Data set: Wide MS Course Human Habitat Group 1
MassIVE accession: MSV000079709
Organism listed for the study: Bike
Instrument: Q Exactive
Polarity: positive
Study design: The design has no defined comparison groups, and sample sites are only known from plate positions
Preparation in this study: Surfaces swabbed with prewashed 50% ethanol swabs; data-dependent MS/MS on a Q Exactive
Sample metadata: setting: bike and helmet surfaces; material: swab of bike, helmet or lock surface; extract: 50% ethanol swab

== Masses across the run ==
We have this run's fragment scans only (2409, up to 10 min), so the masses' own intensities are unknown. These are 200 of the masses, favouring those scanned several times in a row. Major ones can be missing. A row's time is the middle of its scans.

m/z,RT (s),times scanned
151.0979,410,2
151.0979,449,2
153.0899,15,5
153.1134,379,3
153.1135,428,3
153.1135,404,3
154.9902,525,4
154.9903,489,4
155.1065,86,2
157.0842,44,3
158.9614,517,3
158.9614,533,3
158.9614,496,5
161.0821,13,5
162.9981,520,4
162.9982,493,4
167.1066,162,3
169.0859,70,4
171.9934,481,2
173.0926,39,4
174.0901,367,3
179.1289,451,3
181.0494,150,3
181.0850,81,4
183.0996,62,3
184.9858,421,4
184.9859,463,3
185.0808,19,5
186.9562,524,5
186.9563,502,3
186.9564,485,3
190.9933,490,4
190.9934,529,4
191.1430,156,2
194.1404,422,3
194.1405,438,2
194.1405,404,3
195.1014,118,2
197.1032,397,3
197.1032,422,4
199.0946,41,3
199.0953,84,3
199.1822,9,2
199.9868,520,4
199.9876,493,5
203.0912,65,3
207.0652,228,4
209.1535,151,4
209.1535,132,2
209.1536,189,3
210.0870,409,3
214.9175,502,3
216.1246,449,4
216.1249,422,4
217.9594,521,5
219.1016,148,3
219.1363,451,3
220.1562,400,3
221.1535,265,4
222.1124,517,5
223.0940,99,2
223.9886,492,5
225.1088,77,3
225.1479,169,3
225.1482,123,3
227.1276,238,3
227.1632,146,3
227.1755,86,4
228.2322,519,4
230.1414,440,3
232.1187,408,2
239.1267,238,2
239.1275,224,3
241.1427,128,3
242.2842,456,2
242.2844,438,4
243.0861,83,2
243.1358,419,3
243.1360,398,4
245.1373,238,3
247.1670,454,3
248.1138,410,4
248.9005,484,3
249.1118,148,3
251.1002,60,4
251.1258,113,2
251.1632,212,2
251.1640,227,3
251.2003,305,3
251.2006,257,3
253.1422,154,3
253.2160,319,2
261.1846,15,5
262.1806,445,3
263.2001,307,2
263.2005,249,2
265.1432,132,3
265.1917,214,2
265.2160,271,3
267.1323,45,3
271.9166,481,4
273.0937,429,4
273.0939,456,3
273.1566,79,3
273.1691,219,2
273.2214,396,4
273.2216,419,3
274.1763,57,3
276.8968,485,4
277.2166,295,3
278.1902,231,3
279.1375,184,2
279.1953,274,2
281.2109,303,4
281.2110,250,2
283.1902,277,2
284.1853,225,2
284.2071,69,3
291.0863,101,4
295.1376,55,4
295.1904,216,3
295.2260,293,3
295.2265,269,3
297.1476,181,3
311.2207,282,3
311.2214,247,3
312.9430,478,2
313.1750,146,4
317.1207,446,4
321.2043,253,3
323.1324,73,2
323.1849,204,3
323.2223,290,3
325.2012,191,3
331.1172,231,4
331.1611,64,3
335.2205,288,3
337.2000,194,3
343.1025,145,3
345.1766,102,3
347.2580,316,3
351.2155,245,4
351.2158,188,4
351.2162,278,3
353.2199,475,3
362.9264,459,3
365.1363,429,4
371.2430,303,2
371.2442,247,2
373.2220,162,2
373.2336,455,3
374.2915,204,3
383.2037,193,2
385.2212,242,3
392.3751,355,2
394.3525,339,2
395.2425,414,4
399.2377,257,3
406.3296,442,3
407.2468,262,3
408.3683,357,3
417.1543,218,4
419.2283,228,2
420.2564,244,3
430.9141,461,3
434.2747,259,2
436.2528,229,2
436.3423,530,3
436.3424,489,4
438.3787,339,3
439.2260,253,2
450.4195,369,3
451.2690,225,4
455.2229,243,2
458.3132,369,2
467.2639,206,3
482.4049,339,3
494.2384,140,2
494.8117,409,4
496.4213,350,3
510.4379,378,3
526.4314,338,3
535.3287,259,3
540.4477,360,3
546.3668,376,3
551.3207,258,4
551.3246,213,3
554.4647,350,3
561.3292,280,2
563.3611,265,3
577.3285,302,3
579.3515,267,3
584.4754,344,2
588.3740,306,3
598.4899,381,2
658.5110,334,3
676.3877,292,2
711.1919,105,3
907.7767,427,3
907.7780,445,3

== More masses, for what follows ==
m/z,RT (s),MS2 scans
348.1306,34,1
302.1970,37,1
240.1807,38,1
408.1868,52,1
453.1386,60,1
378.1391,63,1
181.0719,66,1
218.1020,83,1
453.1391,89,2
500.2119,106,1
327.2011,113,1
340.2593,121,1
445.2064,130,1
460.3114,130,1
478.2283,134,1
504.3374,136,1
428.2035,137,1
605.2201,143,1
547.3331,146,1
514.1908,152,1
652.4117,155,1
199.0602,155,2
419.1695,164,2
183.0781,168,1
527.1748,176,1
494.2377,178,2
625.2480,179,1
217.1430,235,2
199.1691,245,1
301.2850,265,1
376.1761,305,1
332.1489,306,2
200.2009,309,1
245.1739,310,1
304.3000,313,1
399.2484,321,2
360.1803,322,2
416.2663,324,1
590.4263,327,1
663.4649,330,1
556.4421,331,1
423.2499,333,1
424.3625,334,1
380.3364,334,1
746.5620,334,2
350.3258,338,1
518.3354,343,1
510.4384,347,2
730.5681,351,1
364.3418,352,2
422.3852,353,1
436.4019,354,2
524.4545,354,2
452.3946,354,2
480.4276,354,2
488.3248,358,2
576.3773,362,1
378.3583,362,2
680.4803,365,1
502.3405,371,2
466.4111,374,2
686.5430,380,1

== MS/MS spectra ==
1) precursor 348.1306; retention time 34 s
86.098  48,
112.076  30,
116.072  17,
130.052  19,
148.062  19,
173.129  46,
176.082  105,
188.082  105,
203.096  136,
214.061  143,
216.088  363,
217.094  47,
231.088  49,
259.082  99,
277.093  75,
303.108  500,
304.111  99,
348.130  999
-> [M+H]+ of C15H17N5O5: Kinetin Riboside, OCC1OC(n2cnc3c(NCc4ccco4)ncnc32)C(O)C1O, or an isomer much like it.
Possible structures for C15H17N5O5 [M+H]+ (probability): 0.48 Kinetin Riboside, OCC1OC(n2cnc3c(NCc4ccco4)ncnc32)C(O)C1O; 0.06 CC#Cc1nc(N)c2c(C(N)=O)cn(C3OC(CO)C(O)C3O)c2n1; 0.46 none of these
Peak formulas, by exact mass: m/z 348.130 C15H18N5O5+ (precursor); m/z 303.108 C14H15N4O4+ loss of CH3NO; m/z 277.093 C12H13N4O4+ loss of C3H5NO; m/z 259.082 C12H11N4O3+ loss of C3H7NO2; m/z 231.088 C11H11N4O2+ loss of C4H7NO3; m/z 216.088 C10H10N5O+ loss of C5H8O4; m/z 214.061 C11H8N3O2+ loss of C4H10N2O3; m/z 188.082 C10H10N3O+ loss of C5H8N2O4; m/z 176.082 C9H10N3O+ loss of C6H8N2O4; m/z 112.076 C6H10NO+

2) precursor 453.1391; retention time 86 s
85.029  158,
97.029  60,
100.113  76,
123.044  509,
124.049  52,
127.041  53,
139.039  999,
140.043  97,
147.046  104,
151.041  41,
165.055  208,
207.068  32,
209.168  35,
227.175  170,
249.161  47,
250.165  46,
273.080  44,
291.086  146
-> Tentatively Catechin-5-O-glucoside, OCC1OC(Oc2cc(O)cc3c2CC(O)C(c2ccc(O)c(O)c2)O3)C(O)C(O)C1O or a related isomer (C21H24O11, [M+H]+). Likely class: Flavonoids.
Possible structures for C21H24O11 [M+H]+ (probability): 0.20 Catechin-5-O-glucoside, OCC1OC(Oc2cc(O)cc3c2CC(O)C(c2ccc(O)c(O)c2)O3)C(O)C(O)C1O; 0.18 Catechin 7-O-glucopyranoside, OCC1OC(Oc2cc(O)c3c(c2)OC(c2ccc(O)c(O)c2)C(O)C3)C(O)C(O)C1O; 0.08 Catechin 3-O-glucose, OCC1OC(OC2Cc3c(O)cc(O)cc3OC2c2ccc(O)c(O)c2)C(O)C(O)C1O; 0.05 OCC1OC(CO)(OC2Cc3c(O)cc(O)cc3OC2c2ccc(O)c(O)c2)C(O)C1O; 0.05 Catechin 3'-glucoside, OCC1OC(Oc2cc(C3Oc4cc(O)cc(O)c4CC3O)ccc2O)C(O)C(O)C1O; 0.44 none of these
Peak formulas, by exact mass: m/z 291.086 C15H15O6+ loss of C6H10O5; m/z 165.055 C9H9O3+; m/z 139.039 C7H7O3+; m/z 123.044 C7H7O2+; m/z 97.029 C5H5O2+; m/z 85.029 C4H5O2+

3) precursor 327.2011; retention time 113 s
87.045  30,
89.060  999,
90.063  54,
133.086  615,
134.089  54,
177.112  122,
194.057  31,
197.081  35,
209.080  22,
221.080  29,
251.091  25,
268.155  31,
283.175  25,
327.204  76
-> heptaethylene glycol, OCCOCCOCCOCCOCCOCCOCCO; C14H30O8, [M+H]+. No standard was run.
Possible structures for C14H30O8 [M+H]+ (probability): 0.94 heptaethylene glycol, OCCOCCOCCOCCOCCOCCOCCO; 0.06 none of these
Peak formulas, by exact mass: m/z 327.204 C14H31O8+ (precursor); m/z 177.112 C8H17O4+ (piece *CCOCCOCCOCCO); m/z 133.086 C6H13O3+ (piece *CCOCCOCCO); m/z 89.060 C4H9O2+ (piece *CCOCCO)

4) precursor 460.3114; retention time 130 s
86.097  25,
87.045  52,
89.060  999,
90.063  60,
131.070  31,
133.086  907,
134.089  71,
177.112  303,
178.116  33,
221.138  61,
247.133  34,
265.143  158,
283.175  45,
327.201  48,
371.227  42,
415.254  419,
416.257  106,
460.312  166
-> Tentatively PEG-10EO, CCOCCOCCOCCOCCOCCOCCOCCOCCOCCO (C20H42O10, [M+NH4]+).
Possible structures for C20H42O10 [M+NH4]+ (probability): 0.54 PEG-10EO, CCOCCOCCOCCOCCOCCOCCOCCOCCOCCO; 0.46 none of these
Peak formulas, by exact mass: m/z 460.312 C20H46NO10+ (precursor); m/z 415.254 C18H39O10+ loss of C2H7N; m/z 371.227 C16H35O9+ loss of C4H11NO; m/z 327.201 C14H31O8+ loss of C6H15NO2; m/z 283.175 C12H27O7+ loss of C8H19NO3; m/z 221.138 C10H21O5+; m/z 177.112 C8H17O4+; m/z 133.086 C6H13O3+; m/z 89.060 C4H9O2+; m/z 87.045 C4H7O2+

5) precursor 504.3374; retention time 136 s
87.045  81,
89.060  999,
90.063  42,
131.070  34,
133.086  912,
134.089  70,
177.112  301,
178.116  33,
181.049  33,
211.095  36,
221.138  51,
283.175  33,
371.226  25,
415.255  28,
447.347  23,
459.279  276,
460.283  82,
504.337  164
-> Tentatively CCOCCOCCOCCOCCOCCOCCOCCOCCOCCOCCO (C22H46O11, [M+NH4]+).
Possible structures for C22H46O11 [M+NH4]+ (probability): 0.64 CCOCCOCCOCCOCCOCCOCCOCCOCCOCCOCCO; 0.03 OCCOCCOCCOCCOCCCCOCCOCCOCCOCCOCCO; 0.33 none of these
Peak formulas, by exact mass: m/z 504.337 C22H50NO11+ (precursor); m/z 459.279 C20H43O11+ loss of C2H7N; m/z 221.138 C10H21O5+; m/z 177.112 C8H17O4+; m/z 133.086 C6H13O3+; m/z 89.060 C4H9O2+; m/z 87.045 C4H7O2+

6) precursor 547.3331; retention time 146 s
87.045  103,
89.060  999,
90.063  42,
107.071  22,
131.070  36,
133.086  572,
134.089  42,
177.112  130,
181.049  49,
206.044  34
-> [M+H]+ of C24H50O13, probably dodecaethylene glycol, OCCOCCOCCOCCOCCOCCOCCOCCOCCOCCOCCOCCO.
Possible structures for C24H50O13 [M+H]+ (probability): 0.83 dodecaethylene glycol, OCCOCCOCCOCCOCCOCCOCCOCCOCCOCCOCCOCCO; 0.17 none of these
Peak formulas, by exact mass: m/z 181.049 C9H9O4+; m/z 177.112 C8H17O4+ (piece *CCOCCOCCOCCO); m/z 133.086 C6H13O3+ (piece *CCOCCOCCO); m/z 89.060 C4H9O2+ (piece *CCOCCO); m/z 87.045 C4H7O2+

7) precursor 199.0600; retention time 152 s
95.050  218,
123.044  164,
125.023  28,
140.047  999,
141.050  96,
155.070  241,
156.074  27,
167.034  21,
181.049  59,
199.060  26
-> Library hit: Syringic acid; C9H10O5; [M+H]+; COc1cc(C(=O)O)cc(OC)c1O.
Peak formulas, by exact mass: m/z 199.060 C9H11O5+ (precursor); m/z 181.049 C9H9O4+ loss of H2O; m/z 167.034 C8H7O4+ loss of CH4O; m/z 155.070 C8H11O3+ loss of CO2; m/z 140.047 C7H8O3+•; m/z 125.023 C6H5O3+ loss of C3H6O2; m/z 123.044 C7H7O2+ loss of C2H4O3; m/z 95.050 C6H7O+ loss of C3H4O4

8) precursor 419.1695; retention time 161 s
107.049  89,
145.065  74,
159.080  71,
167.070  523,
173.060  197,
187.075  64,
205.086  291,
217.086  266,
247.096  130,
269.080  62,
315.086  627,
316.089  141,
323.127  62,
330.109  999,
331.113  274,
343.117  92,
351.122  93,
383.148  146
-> [M+H]+ of C22H26O8; probably syringaresinol, COc1cc(C2OCC3C(c4cc(OC)c(O)c(OC)c4)OCC23)cc(OC)c1O or a near isomer.
Possible structures for C22H26O8 [M+H]+ (probability): 0.47 syringaresinol, COc1cc(C2OCC3C(c4cc(OC)c(O)c(OC)c4)OCC23)cc(OC)c1O; 0.53 none of these
Peak formulas, by exact mass: m/z 383.148 C22H23O6+ loss of 2 H2O; m/z 351.122 C21H19O5+; m/z 343.117 C19H19O6+ loss of C3H8O2; m/z 330.109 C18H18O6+•; m/z 315.086 C17H15O6+ loss of C5H12O2; m/z 269.080 C16H13O4+ loss of C6H14O4; m/z 247.096 C14H15O4+ loss of C8H12O4; m/z 217.086 C13H13O3+; m/z 205.086 C12H13O3+; m/z 187.075 C12H11O2+; m/z 173.060 C11H9O2+; m/z 167.070 C9H11O3+; m/z 159.080 C11H11O+; m/z 145.065 C10H9O+; m/z 107.049 C7H7O+

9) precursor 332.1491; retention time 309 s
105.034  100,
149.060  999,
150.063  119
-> Diethylene glycol dibenzoate, O=C(OCCOCCOC(=O)c1ccccc1)c1ccccc1; C18H18O5, [M+NH4]+. No standard was run.
Possible structures for C18H18O5 [M+NH4]+ (probability): 0.97 Diethylene glycol dibenzoate, O=C(OCCOCCOC(=O)c1ccccc1)c1ccccc1; 0.03 none of these
Peak formulas, by exact mass: m/z 149.060 C9H9O2+ (piece *CCOC(=O)c1ccccc1); m/z 105.034 C7H5O+ benzoyl

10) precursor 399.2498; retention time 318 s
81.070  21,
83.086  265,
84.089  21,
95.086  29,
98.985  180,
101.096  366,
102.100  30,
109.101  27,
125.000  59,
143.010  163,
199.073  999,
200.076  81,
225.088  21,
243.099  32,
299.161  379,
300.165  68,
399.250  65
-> Formula C18H39O7P, ion [M+H]+. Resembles Tri(butoxyethyl)phosphate (CCCCOCCOP(=O)(OCCOCCCC)OCCOCCCC) but not peak for peak; possibly an isomer.
Peak formulas, by exact mass: m/z 399.250 C18H40O7P+ (precursor); m/z 299.161 C12H28O6P+ loss of C6H12O; m/z 243.099 C8H20O6P+ loss of C10H20O; m/z 225.088 C8H18O5P+ loss of C10H22O2; m/z 199.073 C6H16O5P+; m/z 143.010 C2H8O5P+; m/z 125.000 C2H6O4P+; m/z 101.096 C6H13O+; m/z 98.985 H4O4P+; m/z 83.086 C6H11+

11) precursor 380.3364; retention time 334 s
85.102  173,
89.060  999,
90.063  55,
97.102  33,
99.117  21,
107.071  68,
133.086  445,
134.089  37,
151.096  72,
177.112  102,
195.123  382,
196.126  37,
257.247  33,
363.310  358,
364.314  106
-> [M+NH4]+ of C20H42O5; probably 3,6,9,12-Tetraoxatetracosan-1-ol, CCCCCCCCCCCCOCCOCCOCCOCCO or a near isomer. Likely class: Organooxygen compounds.
Peak formulas, by exact mass: m/z 363.310 C20H43O5+ loss of NH3; m/z 195.123 C8H19O5+ loss of C12H27N; m/z 151.096 C6H15O4+; m/z 107.071 C4H11O3+; m/z 85.102 C6H13+

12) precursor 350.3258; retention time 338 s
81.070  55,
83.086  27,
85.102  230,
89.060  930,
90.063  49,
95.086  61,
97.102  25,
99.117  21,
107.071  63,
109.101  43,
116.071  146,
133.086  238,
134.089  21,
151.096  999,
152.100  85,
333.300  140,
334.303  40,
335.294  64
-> Tentatively 2-[2-(2-tridecoxyethoxy)ethoxy]ethanol, CCCCCCCCCCCCCOCCOCCOCCO or a related isomer (C19H40O4, [M+NH4]+).
Peak formulas, by exact mass: m/z 333.300 C19H41O4+ loss of NH3; m/z 151.096 C6H15O4+ loss of C13H29N; m/z 109.101 C8H13+; m/z 107.071 C4H11O3+; m/z 95.086 C7H11+; m/z 85.102 C6H13+; m/z 81.070 C6H9+

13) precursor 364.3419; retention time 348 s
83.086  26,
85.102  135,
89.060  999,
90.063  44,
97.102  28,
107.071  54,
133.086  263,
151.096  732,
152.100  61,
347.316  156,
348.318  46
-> Tentatively 2-[2-(2-tetradecoxyethoxy)ethoxy]ethanol, CCCCCCCCCCCCCCOCCOCCOCCO or a related isomer (C20H42O4, [M+NH4]+).
Peak formulas, by exact mass: m/z 347.316 C20H43O4+ loss of NH3; m/z 151.096 C6H15O4+; m/z 107.071 C4H11O3+; m/z 85.102 C6H13+

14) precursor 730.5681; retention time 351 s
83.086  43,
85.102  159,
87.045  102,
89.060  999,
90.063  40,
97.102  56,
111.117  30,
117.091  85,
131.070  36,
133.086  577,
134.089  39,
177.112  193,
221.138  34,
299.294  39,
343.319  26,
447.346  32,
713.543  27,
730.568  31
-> Tentatively CCCCCCCCCCCCCCCOCCOCCOCCOCCOCCOCCOCCOCCOCCOCCOCCO or a related isomer (C37H76O12, [M+NH4]+). Likely class: Organooxygen compounds.
Possible structures for C37H76O12 [M+NH4]+ (probability): 0.41 CCCCCCCCCCCCCCCOCCOCCOCCOCCOCCOCCOCCOCCOCCOCCOCCO; 0.59 none of these
Peak formulas, by exact mass: m/z 730.568 C37H80NO12+ (precursor); m/z 177.112 C8H17O4+; m/z 133.086 C6H13O3+; m/z 117.091 C6H13O2+; m/z 97.102 C7H13+; m/z 89.060 C4H9O2+; m/z 87.045 C4H7O2+; m/z 85.102 C6H13+; m/z 83.086 C6H11+

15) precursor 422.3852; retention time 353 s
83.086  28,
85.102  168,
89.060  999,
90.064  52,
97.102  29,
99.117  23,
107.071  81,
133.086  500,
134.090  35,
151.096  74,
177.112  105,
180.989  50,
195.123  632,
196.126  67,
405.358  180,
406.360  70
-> Tentatively 2-[2-[2-(2-pentadecoxyethoxy)ethoxy]ethoxy]ethanol, CCCCCCCCCCCCCCCOCCOCCOCCOCCO or a related isomer (C23H48O5, [M+NH4]+).
Peak formulas, by exact mass: m/z 405.358 C23H49O5+ loss of NH3; m/z 195.123 C8H19O5+; m/z 151.096 C6H15O4+; m/z 107.071 C4H11O3+; m/z 85.102 C6H13+

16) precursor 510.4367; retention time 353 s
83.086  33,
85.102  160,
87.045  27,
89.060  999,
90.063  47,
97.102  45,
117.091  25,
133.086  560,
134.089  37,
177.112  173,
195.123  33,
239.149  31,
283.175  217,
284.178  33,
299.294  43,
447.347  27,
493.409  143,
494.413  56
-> Tentatively CCCCCCCCCCCCCCCOCCOCCOCCOCCOCCOCCO or a related isomer (C27H56O7, [M+NH4]+).
Peak formulas, by exact mass: m/z 493.409 C27H57O7+ loss of NH3; m/z 283.175 C12H27O7+; m/z 97.102 C7H13+; m/z 85.102 C6H13+

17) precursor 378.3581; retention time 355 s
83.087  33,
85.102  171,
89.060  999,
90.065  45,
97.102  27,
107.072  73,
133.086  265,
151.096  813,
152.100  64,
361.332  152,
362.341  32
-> Tentatively 2-[2-(2-pentadecoxyethoxy)ethoxy]ethanol, CCCCCCCCCCCCCCCOCCOCCOCCO or a related isomer (C21H44O4, [M+NH4]+).
Peak formulas, by exact mass: m/z 361.332 C21H45O4+ loss of NH3; m/z 151.096 C6H15O4+; m/z 85.102 C6H13+

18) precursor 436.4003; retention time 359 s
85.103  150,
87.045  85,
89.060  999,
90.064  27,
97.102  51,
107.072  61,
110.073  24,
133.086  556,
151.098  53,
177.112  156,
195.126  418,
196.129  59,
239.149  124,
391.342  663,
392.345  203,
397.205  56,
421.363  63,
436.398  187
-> Tentatively 2-[2-[2-(2-hexadecoxyethoxy)ethoxy]ethoxy]ethanol, CCCCCCCCCCCCCCCCOCCOCCOCCOCCO or a related isomer (C24H50O5, [M+NH4]+).
Peak formulas, by exact mass: m/z 436.398 C24H54NO5+ (precursor); m/z 391.342 C22H47O5+ loss of C2H7N

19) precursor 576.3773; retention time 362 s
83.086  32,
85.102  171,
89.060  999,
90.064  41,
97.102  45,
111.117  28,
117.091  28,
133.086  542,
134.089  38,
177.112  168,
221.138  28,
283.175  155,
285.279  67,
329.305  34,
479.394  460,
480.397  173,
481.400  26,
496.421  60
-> Tentatively CCCCCCCCCCCCCCOCCOCCOCCOCCOCCOCCOS(=O)(=O)O or a related isomer (C26H54O10S, [M+NH4]+).
Peak formulas, by exact mass: m/z 479.394 C26H55O7+ loss of H3NO3S; m/z 285.279 C18H37O2+; m/z 283.175 C12H27O7+; m/z 177.112 C8H17O4+; m/z 133.086 C6H13O3+; m/z 97.102 C7H13+; m/z 89.060 C4H9O2+; m/z 85.102 C6H13+

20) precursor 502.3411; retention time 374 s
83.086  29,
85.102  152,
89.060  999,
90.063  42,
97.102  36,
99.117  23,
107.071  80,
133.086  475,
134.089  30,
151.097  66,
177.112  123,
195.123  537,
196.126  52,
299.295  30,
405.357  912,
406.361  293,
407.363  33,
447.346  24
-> Tentatively CCCCCCCCCCCCCCCOCCOCCOCCOCCOS(=O)(=O)O or a related isomer (C23H48O8S, [M+NH4]+).
Peak formulas, by exact mass: m/z 405.357 C23H49O5+ loss of H3NO3S; m/z 195.123 C8H19O5+; m/z 177.112 C8H17O4+; m/z 151.097 C6H15O4+; m/z 133.086 C6H13O3+; m/z 107.071 C4H11O3+; m/z 89.060 C4H9O2+; m/z 85.102 C6H13+

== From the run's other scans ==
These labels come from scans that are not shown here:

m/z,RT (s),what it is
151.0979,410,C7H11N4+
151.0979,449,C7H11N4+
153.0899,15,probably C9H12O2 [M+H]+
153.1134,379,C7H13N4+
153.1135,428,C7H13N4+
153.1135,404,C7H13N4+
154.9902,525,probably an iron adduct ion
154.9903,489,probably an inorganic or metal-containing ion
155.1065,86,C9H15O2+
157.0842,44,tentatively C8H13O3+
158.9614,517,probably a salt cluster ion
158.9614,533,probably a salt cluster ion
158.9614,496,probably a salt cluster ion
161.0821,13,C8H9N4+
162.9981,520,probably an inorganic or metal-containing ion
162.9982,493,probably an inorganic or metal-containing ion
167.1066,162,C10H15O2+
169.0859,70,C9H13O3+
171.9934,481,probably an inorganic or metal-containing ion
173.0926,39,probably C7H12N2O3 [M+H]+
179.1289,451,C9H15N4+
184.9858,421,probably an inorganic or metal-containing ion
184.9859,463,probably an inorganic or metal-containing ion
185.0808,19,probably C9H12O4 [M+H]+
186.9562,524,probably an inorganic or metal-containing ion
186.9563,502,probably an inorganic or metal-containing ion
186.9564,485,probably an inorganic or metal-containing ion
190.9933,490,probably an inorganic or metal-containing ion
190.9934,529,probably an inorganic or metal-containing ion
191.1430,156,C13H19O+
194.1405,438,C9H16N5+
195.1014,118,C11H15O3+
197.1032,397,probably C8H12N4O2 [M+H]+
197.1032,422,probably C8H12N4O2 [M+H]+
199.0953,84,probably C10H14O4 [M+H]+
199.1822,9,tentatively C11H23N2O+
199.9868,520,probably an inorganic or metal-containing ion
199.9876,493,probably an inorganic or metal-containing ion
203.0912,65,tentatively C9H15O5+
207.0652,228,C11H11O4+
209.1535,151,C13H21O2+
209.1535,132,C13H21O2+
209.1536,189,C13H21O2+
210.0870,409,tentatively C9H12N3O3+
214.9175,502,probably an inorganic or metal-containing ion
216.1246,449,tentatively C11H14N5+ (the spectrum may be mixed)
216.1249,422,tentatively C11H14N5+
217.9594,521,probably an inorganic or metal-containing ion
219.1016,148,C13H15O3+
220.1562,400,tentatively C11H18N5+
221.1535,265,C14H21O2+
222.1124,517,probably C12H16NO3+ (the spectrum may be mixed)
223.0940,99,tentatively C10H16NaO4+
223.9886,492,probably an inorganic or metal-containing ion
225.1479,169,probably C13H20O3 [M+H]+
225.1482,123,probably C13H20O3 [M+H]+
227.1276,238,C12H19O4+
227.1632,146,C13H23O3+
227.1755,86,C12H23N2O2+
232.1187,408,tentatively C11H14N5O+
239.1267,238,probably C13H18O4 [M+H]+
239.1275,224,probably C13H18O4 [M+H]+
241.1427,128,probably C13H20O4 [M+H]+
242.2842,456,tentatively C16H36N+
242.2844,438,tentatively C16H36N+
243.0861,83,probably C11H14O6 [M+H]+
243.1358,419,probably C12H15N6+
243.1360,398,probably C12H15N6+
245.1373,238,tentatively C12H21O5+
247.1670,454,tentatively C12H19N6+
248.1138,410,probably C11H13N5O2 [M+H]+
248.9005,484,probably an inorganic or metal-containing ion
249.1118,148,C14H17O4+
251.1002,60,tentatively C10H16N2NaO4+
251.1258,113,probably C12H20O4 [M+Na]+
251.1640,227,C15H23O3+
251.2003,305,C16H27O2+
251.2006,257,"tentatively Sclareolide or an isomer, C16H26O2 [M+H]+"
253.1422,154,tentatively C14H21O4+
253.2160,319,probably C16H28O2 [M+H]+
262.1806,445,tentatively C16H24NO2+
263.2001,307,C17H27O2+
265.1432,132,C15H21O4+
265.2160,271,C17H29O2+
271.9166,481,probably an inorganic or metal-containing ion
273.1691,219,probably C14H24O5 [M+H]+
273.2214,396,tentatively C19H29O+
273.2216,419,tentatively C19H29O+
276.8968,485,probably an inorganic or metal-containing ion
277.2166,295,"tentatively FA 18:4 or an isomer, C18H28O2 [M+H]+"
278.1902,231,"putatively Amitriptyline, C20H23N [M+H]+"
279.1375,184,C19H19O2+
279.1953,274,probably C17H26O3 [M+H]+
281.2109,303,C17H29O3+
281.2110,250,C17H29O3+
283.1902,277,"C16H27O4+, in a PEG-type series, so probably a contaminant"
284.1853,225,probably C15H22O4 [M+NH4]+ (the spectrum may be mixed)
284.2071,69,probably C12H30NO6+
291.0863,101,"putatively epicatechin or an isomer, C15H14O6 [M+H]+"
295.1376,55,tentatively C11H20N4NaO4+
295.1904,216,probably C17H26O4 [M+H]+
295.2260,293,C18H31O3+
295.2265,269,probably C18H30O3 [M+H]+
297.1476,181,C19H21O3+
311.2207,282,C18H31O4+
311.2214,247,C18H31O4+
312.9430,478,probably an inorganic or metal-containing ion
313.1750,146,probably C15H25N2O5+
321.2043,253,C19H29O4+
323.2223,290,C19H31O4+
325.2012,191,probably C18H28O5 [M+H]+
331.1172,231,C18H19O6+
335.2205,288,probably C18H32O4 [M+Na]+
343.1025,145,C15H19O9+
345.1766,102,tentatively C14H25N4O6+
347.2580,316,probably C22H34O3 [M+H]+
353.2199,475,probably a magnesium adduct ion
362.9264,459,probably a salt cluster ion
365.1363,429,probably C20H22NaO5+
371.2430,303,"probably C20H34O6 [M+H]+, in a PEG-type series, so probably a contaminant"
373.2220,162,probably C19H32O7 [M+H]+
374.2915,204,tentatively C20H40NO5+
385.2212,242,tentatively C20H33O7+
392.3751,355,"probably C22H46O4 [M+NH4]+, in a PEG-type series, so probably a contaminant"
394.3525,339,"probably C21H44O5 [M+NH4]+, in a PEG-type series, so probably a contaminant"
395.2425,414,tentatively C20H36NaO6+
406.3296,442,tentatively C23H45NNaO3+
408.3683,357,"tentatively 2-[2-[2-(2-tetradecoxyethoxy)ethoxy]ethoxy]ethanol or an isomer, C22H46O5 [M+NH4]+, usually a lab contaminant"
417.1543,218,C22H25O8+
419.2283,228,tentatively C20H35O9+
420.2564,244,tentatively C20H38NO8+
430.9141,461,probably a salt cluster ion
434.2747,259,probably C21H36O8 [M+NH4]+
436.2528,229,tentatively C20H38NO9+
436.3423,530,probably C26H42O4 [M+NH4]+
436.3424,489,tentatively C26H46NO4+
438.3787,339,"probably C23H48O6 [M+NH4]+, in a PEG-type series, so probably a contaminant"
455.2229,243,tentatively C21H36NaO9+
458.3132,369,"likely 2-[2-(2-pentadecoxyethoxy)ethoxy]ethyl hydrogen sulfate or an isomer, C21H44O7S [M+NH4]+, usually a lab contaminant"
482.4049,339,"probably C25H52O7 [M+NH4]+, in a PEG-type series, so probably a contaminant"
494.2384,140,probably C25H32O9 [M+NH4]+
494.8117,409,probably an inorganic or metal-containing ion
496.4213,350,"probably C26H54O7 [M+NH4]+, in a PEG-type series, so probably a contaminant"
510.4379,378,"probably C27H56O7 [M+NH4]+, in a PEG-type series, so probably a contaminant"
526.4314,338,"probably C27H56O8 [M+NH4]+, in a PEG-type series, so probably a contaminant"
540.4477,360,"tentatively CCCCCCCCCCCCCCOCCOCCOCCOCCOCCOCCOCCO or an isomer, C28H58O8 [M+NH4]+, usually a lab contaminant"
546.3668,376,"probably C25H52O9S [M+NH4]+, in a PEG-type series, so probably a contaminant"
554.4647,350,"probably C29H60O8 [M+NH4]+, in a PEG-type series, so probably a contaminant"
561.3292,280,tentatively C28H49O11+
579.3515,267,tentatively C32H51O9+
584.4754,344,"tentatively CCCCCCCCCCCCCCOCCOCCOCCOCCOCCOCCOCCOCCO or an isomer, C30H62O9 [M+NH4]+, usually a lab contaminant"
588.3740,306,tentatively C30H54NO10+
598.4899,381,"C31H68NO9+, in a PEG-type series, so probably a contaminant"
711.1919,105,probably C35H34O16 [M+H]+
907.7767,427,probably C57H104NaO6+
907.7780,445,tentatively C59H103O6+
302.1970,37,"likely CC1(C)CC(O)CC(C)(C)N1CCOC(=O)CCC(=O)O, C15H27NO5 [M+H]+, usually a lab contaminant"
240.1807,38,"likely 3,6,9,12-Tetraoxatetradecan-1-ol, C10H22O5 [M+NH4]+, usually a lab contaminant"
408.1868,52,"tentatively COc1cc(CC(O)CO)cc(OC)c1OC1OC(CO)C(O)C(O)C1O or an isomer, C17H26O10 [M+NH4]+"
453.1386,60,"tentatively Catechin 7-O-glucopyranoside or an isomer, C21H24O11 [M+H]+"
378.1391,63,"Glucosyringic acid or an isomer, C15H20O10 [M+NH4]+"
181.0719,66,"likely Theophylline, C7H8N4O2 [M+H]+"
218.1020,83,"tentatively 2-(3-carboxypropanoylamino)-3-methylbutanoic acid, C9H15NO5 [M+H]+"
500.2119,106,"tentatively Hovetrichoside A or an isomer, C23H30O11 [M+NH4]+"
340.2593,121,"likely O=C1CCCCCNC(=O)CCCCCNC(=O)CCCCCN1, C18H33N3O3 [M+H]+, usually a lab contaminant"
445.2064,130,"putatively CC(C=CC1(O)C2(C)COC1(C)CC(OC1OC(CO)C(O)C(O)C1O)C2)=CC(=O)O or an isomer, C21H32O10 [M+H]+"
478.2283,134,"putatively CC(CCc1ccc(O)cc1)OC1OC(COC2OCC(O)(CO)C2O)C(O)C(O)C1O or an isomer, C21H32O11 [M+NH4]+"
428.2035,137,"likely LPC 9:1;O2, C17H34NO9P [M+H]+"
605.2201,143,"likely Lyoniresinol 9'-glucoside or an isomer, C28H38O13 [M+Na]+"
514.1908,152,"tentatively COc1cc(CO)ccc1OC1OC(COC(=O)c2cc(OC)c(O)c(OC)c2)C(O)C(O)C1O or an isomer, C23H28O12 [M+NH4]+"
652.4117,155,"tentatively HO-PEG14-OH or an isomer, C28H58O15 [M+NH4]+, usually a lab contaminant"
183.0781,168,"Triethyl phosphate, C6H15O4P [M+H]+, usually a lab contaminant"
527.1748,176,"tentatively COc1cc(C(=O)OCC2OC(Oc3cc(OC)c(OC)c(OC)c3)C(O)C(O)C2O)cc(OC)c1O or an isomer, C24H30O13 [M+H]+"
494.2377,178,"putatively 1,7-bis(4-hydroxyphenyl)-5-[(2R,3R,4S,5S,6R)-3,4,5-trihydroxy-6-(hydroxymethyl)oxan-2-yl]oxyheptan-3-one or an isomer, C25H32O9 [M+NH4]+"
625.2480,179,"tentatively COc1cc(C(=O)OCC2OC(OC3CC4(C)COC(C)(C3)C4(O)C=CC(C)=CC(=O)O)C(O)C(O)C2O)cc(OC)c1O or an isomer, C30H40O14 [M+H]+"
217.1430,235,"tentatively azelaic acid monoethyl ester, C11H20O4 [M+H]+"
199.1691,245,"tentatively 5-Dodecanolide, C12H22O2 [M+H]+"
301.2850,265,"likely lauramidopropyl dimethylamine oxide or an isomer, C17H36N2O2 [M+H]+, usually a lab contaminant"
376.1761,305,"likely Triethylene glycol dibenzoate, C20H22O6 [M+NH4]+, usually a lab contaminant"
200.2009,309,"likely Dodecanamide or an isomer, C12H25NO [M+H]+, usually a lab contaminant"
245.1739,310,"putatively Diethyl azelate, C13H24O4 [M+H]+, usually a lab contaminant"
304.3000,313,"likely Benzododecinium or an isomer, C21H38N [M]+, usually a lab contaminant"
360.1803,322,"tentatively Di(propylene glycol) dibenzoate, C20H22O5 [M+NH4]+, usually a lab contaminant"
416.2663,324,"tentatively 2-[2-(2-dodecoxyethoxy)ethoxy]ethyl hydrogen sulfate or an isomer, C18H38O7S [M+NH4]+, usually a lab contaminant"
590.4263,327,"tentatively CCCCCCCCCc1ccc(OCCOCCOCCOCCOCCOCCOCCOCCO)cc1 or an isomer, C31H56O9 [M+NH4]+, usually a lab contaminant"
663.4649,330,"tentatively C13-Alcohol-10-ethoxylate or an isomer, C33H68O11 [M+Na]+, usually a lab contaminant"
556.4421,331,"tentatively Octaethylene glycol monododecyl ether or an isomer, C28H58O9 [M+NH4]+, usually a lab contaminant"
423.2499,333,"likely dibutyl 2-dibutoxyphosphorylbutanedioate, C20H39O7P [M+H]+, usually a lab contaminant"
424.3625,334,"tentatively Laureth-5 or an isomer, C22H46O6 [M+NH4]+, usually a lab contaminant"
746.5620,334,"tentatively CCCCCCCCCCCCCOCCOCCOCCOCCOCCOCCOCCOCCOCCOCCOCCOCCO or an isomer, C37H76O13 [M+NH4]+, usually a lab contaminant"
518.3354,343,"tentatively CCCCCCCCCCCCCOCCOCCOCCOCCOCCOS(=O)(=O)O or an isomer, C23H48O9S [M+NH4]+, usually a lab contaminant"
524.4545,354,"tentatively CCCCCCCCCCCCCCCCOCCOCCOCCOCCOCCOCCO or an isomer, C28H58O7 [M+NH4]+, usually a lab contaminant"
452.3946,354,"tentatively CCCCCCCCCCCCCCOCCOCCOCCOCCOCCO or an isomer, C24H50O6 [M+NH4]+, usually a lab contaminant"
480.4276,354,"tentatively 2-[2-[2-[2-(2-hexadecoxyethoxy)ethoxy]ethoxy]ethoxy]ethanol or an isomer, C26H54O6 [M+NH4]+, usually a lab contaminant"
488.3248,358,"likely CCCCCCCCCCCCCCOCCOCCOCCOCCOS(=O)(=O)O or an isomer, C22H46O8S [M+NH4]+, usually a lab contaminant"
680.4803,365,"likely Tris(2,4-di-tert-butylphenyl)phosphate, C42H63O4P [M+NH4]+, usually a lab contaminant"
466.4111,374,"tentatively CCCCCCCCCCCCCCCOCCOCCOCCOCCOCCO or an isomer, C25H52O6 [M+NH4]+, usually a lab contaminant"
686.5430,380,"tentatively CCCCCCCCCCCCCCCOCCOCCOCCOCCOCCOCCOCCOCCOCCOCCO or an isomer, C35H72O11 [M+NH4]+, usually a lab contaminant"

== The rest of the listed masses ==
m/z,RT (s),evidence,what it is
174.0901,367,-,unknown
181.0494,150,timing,probably [M+H-H2O]+ of the molecule that gives 199.0602 (putatively Syringic acid)
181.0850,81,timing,probably [M+H-H2O]+ of the molecule that gives 199.0953 (C10H14O4)
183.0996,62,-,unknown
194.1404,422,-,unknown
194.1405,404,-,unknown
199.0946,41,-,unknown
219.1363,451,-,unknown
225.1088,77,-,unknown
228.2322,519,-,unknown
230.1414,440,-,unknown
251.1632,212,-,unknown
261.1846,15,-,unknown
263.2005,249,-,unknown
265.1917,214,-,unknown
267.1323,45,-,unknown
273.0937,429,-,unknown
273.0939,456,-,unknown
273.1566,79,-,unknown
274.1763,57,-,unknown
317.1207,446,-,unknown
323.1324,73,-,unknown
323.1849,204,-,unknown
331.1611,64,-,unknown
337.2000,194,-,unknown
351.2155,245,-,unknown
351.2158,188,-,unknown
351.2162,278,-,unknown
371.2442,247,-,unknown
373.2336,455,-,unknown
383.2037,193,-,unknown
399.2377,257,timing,probably [M+H-H2O]+ of the molecule that gives 434.2747 (C21H36O8)
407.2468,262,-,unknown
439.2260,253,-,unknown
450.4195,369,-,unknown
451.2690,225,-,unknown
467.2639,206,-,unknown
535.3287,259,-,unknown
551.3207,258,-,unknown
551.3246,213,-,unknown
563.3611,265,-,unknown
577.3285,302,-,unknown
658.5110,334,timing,"probably [M+NH4]+ of the molecule that gives 663.4649 (tentatively C13-Alcohol-10-ethoxylate or an isomer), usually a lab contaminant"
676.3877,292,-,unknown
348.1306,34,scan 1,"Kinetin Riboside or an isomer, C15H17N5O5 [M+H]+"
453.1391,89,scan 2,"tentatively Catechin-5-O-glucoside or an isomer, C21H24O11 [M+H]+"
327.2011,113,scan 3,"heptaethylene glycol, C14H30O8 [M+H]+, usually a lab contaminant"
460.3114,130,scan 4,"tentatively PEG-10EO, C20H42O10 [M+NH4]+, usually a lab contaminant"
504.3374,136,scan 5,"tentatively CCOCCOCCOCCOCCOCCOCCOCCOCCOCCOCCO, C22H46O11 [M+NH4]+, usually a lab contaminant"
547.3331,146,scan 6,"likely dodecaethylene glycol, C24H50O13 [M+H]+, usually a lab contaminant"
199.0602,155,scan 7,"putatively Syringic acid, C9H10O5 [M+H]+"
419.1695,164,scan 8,"likely syringaresinol or an isomer, C22H26O8 [M+H]+"
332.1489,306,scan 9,"Diethylene glycol dibenzoate, C18H18O5 [M+NH4]+, usually a lab contaminant"
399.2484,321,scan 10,"tentatively Tri(butoxyethyl)phosphate or an isomer, C18H39O7P [M+H]+, usually a lab contaminant"
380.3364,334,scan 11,"likely 3,6,9,12-Tetraoxatetracosan-1-ol or an isomer, C20H42O5 [M+NH4]+, usually a lab contaminant"
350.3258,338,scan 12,"tentatively 2-[2-(2-tridecoxyethoxy)ethoxy]ethanol or an isomer, C19H40O4 [M+NH4]+, usually a lab contaminant"
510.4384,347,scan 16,"tentatively CCCCCCCCCCCCCCCOCCOCCOCCOCCOCCOCCO or an isomer, C27H56O7 [M+NH4]+, usually a lab contaminant"
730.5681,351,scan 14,"tentatively CCCCCCCCCCCCCCCOCCOCCOCCOCCOCCOCCOCCOCCOCCOCCOCCO or an isomer, C37H76O12 [M+NH4]+, usually a lab contaminant"
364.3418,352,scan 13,"tentatively 2-[2-(2-tetradecoxyethoxy)ethoxy]ethanol or an isomer, C20H42O4 [M+NH4]+, usually a lab contaminant"
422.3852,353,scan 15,"tentatively 2-[2-[2-(2-pentadecoxyethoxy)ethoxy]ethoxy]ethanol or an isomer, C23H48O5 [M+NH4]+, usually a lab contaminant"
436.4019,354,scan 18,"tentatively 2-[2-[2-(2-hexadecoxyethoxy)ethoxy]ethoxy]ethanol or an isomer, C24H50O5 [M+NH4]+, usually a lab contaminant"
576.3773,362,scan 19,"tentatively CCCCCCCCCCCCCCOCCOCCOCCOCCOCCOCCOS(=O)(=O)O or an isomer, C26H54O10S [M+NH4]+, usually a lab contaminant"
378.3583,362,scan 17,"tentatively 2-[2-(2-pentadecoxyethoxy)ethoxy]ethanol or an isomer, C21H44O4 [M+NH4]+, usually a lab contaminant"
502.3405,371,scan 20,"tentatively CCCCCCCCCCCCCCCOCCOCCOCCOCCOS(=O)(=O)O or an isomer, C23H48O8S [M+NH4]+, usually a lab contaminant"

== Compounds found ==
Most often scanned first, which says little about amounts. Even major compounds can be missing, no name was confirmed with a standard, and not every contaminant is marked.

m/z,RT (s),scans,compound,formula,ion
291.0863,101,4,putatively epicatechin or an isomer,C15H14O6,[M+H]+
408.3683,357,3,"tentatively 2-[2-[2-(2-tetradecoxyethoxy)ethoxy]ethoxy]ethanol or an isomer, usually a lab contaminant",C22H46O5,[M+NH4]+
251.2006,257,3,tentatively Sclareolide or an isomer,C16H26O2,[M+H]+
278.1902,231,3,putatively Amitriptyline,C20H23N,[M+H]+
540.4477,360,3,"tentatively CCCCCCCCCCCCCCOCCOCCOCCOCCOCCOCCOCCO or an isomer, usually a lab contaminant",C28H58O8,[M+NH4]+
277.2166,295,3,tentatively FA 18:4 or an isomer,C18H28O2,[M+H]+
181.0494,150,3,putatively Syringic acid,C9H10O5,probably [M+H-H2O]+
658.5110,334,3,"tentatively C13-Alcohol-10-ethoxylate or an isomer, usually a lab contaminant",C33H68O11,probably [M+NH4]+
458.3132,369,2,"likely 2-[2-(2-pentadecoxyethoxy)ethoxy]ethyl hydrogen sulfate or an isomer, usually a lab contaminant",C21H44O7S,[M+NH4]+
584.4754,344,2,"tentatively CCCCCCCCCCCCCCOCCOCCOCCOCCOCCOCCOCCOCCO or an isomer, usually a lab contaminant",C30H62O9,[M+NH4]+
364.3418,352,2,"tentatively 2-[2-(2-tetradecoxyethoxy)ethoxy]ethanol or an isomer, usually a lab contaminant",C20H42O4,[M+NH4]+
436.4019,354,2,"tentatively 2-[2-[2-(2-hexadecoxyethoxy)ethoxy]ethoxy]ethanol or an isomer, usually a lab contaminant",C24H50O5,[M+NH4]+
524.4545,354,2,"tentatively CCCCCCCCCCCCCCCCOCCOCCOCCOCCOCCOCCO or an isomer, usually a lab contaminant",C28H58O7,[M+NH4]+
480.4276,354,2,"tentatively 2-[2-[2-[2-(2-hexadecoxyethoxy)ethoxy]ethoxy]ethoxy]ethanol or an isomer, usually a lab contaminant",C26H54O6,[M+NH4]+
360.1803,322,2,"tentatively Di(propylene glycol) dibenzoate, usually a lab contaminant",C20H22O5,[M+NH4]+
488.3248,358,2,"likely CCCCCCCCCCCCCCOCCOCCOCCOCCOS(=O)(=O)O or an isomer, usually a lab contaminant",C22H46O8S,[M+NH4]+
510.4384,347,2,"tentatively CCCCCCCCCCCCCCCOCCOCCOCCOCCOCCOCCO or an isomer, usually a lab contaminant",C27H56O7,[M+NH4]+
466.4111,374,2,"tentatively CCCCCCCCCCCCCCCOCCOCCOCCOCCOCCO or an isomer, usually a lab contaminant",C25H52O6,[M+NH4]+
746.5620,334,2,"tentatively CCCCCCCCCCCCCOCCOCCOCCOCCOCCOCCOCCOCCOCCOCCOCCOCCO or an isomer, usually a lab contaminant",C37H76O13,[M+NH4]+
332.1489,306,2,"Diethylene glycol dibenzoate, usually a lab contaminant",C18H18O5,[M+NH4]+
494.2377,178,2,"putatively 1,7-bis(4-hydroxyphenyl)-5-[(2R,3R,4S,5S,6R)-3,4,5-trihydroxy-6-(hydroxymethyl)oxan-2-yl]oxyheptan-3-one or an isomer",C25H32O9,[M+NH4]+
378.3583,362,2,"tentatively 2-[2-(2-pentadecoxyethoxy)ethoxy]ethanol or an isomer, usually a lab contaminant",C21H44O4,[M+NH4]+
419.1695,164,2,likely syringaresinol or an isomer,C22H26O8,[M+H]+
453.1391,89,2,tentatively Catechin-5-O-glucoside or an isomer,C21H24O11,[M+H]+
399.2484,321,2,"tentatively Tri(butoxyethyl)phosphate or an isomer, usually a lab contaminant",C18H39O7P,[M+H]+
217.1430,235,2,tentatively azelaic acid monoethyl ester,C11H20O4,[M+H]+
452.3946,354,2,"tentatively CCCCCCCCCCCCCCOCCOCCOCCOCCOCCO or an isomer, usually a lab contaminant",C24H50O6,[M+NH4]+
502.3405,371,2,"tentatively CCCCCCCCCCCCCCCOCCOCCOCCOCCOS(=O)(=O)O or an isomer, usually a lab contaminant",C23H48O8S,[M+NH4]+
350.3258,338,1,"tentatively 2-[2-(2-tridecoxyethoxy)ethoxy]ethanol or an isomer, usually a lab contaminant",C19H40O4,[M+NH4]+
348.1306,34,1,Kinetin Riboside or an isomer,C15H17N5O5,[M+H]+
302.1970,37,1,"likely CC1(C)CC(O)CC(C)(C)N1CCOC(=O)CCC(=O)O, usually a lab contaminant",C15H27NO5,[M+H]+
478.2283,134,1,putatively CC(CCc1ccc(O)cc1)OC1OC(COC2OCC(O)(CO)C2O)C(O)C(O)C1O or an isomer,C21H32O11,[M+NH4]+
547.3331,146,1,"likely dodecaethylene glycol, usually a lab contaminant",C24H50O13,[M+H]+
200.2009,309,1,"likely Dodecanamide or an isomer, usually a lab contaminant",C12H25NO,[M+H]+
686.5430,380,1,"tentatively CCCCCCCCCCCCCCCOCCOCCOCCOCCOCCOCCOCCOCCOCCOCCO or an isomer, usually a lab contaminant",C35H72O11,[M+NH4]+
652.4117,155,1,"tentatively HO-PEG14-OH or an isomer, usually a lab contaminant",C28H58O15,[M+NH4]+
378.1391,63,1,Glucosyringic acid or an isomer,C15H20O10,[M+NH4]+
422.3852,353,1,"tentatively 2-[2-[2-(2-pentadecoxyethoxy)ethoxy]ethoxy]ethanol or an isomer, usually a lab contaminant",C23H48O5,[M+NH4]+
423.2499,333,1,"likely dibutyl 2-dibutoxyphosphorylbutanedioate, usually a lab contaminant",C20H39O7P,[M+H]+
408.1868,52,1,tentatively COc1cc(CC(O)CO)cc(OC)c1OC1OC(CO)C(O)C(O)C1O or an isomer,C17H26O10,[M+NH4]+
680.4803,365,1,"likely Tris(2,4-di-tert-butylphenyl)phosphate, usually a lab contaminant",C42H63O4P,[M+NH4]+
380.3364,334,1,"likely 3,6,9,12-Tetraoxatetracosan-1-ol or an isomer, usually a lab contaminant",C20H42O5,[M+NH4]+
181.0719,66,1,likely Theophylline,C7H8N4O2,[M+H]+
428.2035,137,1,likely LPC 9:1;O2,C17H34NO9P,[M+H]+
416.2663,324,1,"tentatively 2-[2-(2-dodecoxyethoxy)ethoxy]ethyl hydrogen sulfate or an isomer, usually a lab contaminant",C18H38O7S,[M+NH4]+
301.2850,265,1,"likely lauramidopropyl dimethylamine oxide or an isomer, usually a lab contaminant",C17H36N2O2,[M+H]+
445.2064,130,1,putatively CC(C=CC1(O)C2(C)COC1(C)CC(OC1OC(CO)C(O)C(O)C1O)C2)=CC(=O)O or an isomer,C21H32O10,[M+H]+
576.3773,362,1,"tentatively CCCCCCCCCCCCCCOCCOCCOCCOCCOCCOCCOS(=O)(=O)O or an isomer, usually a lab contaminant",C26H54O10S,[M+NH4]+
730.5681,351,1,"tentatively CCCCCCCCCCCCCCCOCCOCCOCCOCCOCCOCCOCCOCCOCCOCCOCCO or an isomer, usually a lab contaminant",C37H76O12,[M+NH4]+
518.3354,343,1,"tentatively CCCCCCCCCCCCCOCCOCCOCCOCCOCCOS(=O)(=O)O or an isomer, usually a lab contaminant",C23H48O9S,[M+NH4]+
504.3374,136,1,"tentatively CCOCCOCCOCCOCCOCCOCCOCCOCCOCCOCCO, usually a lab contaminant",C22H46O11,[M+NH4]+
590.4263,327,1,"tentatively CCCCCCCCCc1ccc(OCCOCCOCCOCCOCCOCCOCCOCCO)cc1 or an isomer, usually a lab contaminant",C31H56O9,[M+NH4]+
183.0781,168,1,"Triethyl phosphate, usually a lab contaminant",C6H15O4P,[M+H]+
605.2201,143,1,likely Lyoniresinol 9'-glucoside or an isomer,C28H38O13,[M+Na]+
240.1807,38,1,"likely 3,6,9,12-Tetraoxatetradecan-1-ol, usually a lab contaminant",C10H22O5,[M+NH4]+
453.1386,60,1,tentatively Catechin 7-O-glucopyranoside or an isomer,C21H24O11,[M+H]+
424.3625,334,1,"tentatively Laureth-5 or an isomer, usually a lab contaminant",C22H46O6,[M+NH4]+
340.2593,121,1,"likely O=C1CCCCCNC(=O)CCCCCNC(=O)CCCCCN1, usually a lab contaminant",C18H33N3O3,[M+H]+
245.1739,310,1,"putatively Diethyl azelate, usually a lab contaminant",C13H24O4,[M+H]+
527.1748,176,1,tentatively COc1cc(C(=O)OCC2OC(Oc3cc(OC)c(OC)c(OC)c3)C(O)C(O)C2O)cc(OC)c1O or an isomer,C24H30O13,[M+H]+
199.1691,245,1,tentatively 5-Dodecanolide,C12H22O2,[M+H]+
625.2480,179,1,tentatively COc1cc(C(=O)OCC2OC(OC3CC4(C)COC(C)(C3)C4(O)C=CC(C)=CC(=O)O)C(O)C(O)C2O)cc(OC)c1O or an isomer,C30H40O14,[M+H]+
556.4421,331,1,"tentatively Octaethylene glycol monododecyl ether or an isomer, usually a lab contaminant",C28H58O9,[M+NH4]+
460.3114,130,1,"tentatively PEG-10EO, usually a lab contaminant",C20H42O10,[M+NH4]+
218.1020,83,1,tentatively 2-(3-carboxypropanoylamino)-3-methylbutanoic acid,C9H15NO5,[M+H]+
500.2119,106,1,tentatively Hovetrichoside A or an isomer,C23H30O11,[M+NH4]+
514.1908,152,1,tentatively COc1cc(CO)ccc1OC1OC(COC(=O)c2cc(OC)c(O)c(OC)c2)C(O)C(O)C1O or an isomer,C23H28O12,[M+NH4]+
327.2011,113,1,"heptaethylene glycol, usually a lab contaminant",C14H30O8,[M+H]+
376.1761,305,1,"likely Triethylene glycol dibenzoate, usually a lab contaminant",C20H22O6,[M+NH4]+
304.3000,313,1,"likely Benzododecinium or an isomer, usually a lab contaminant",C21H38N,[M]+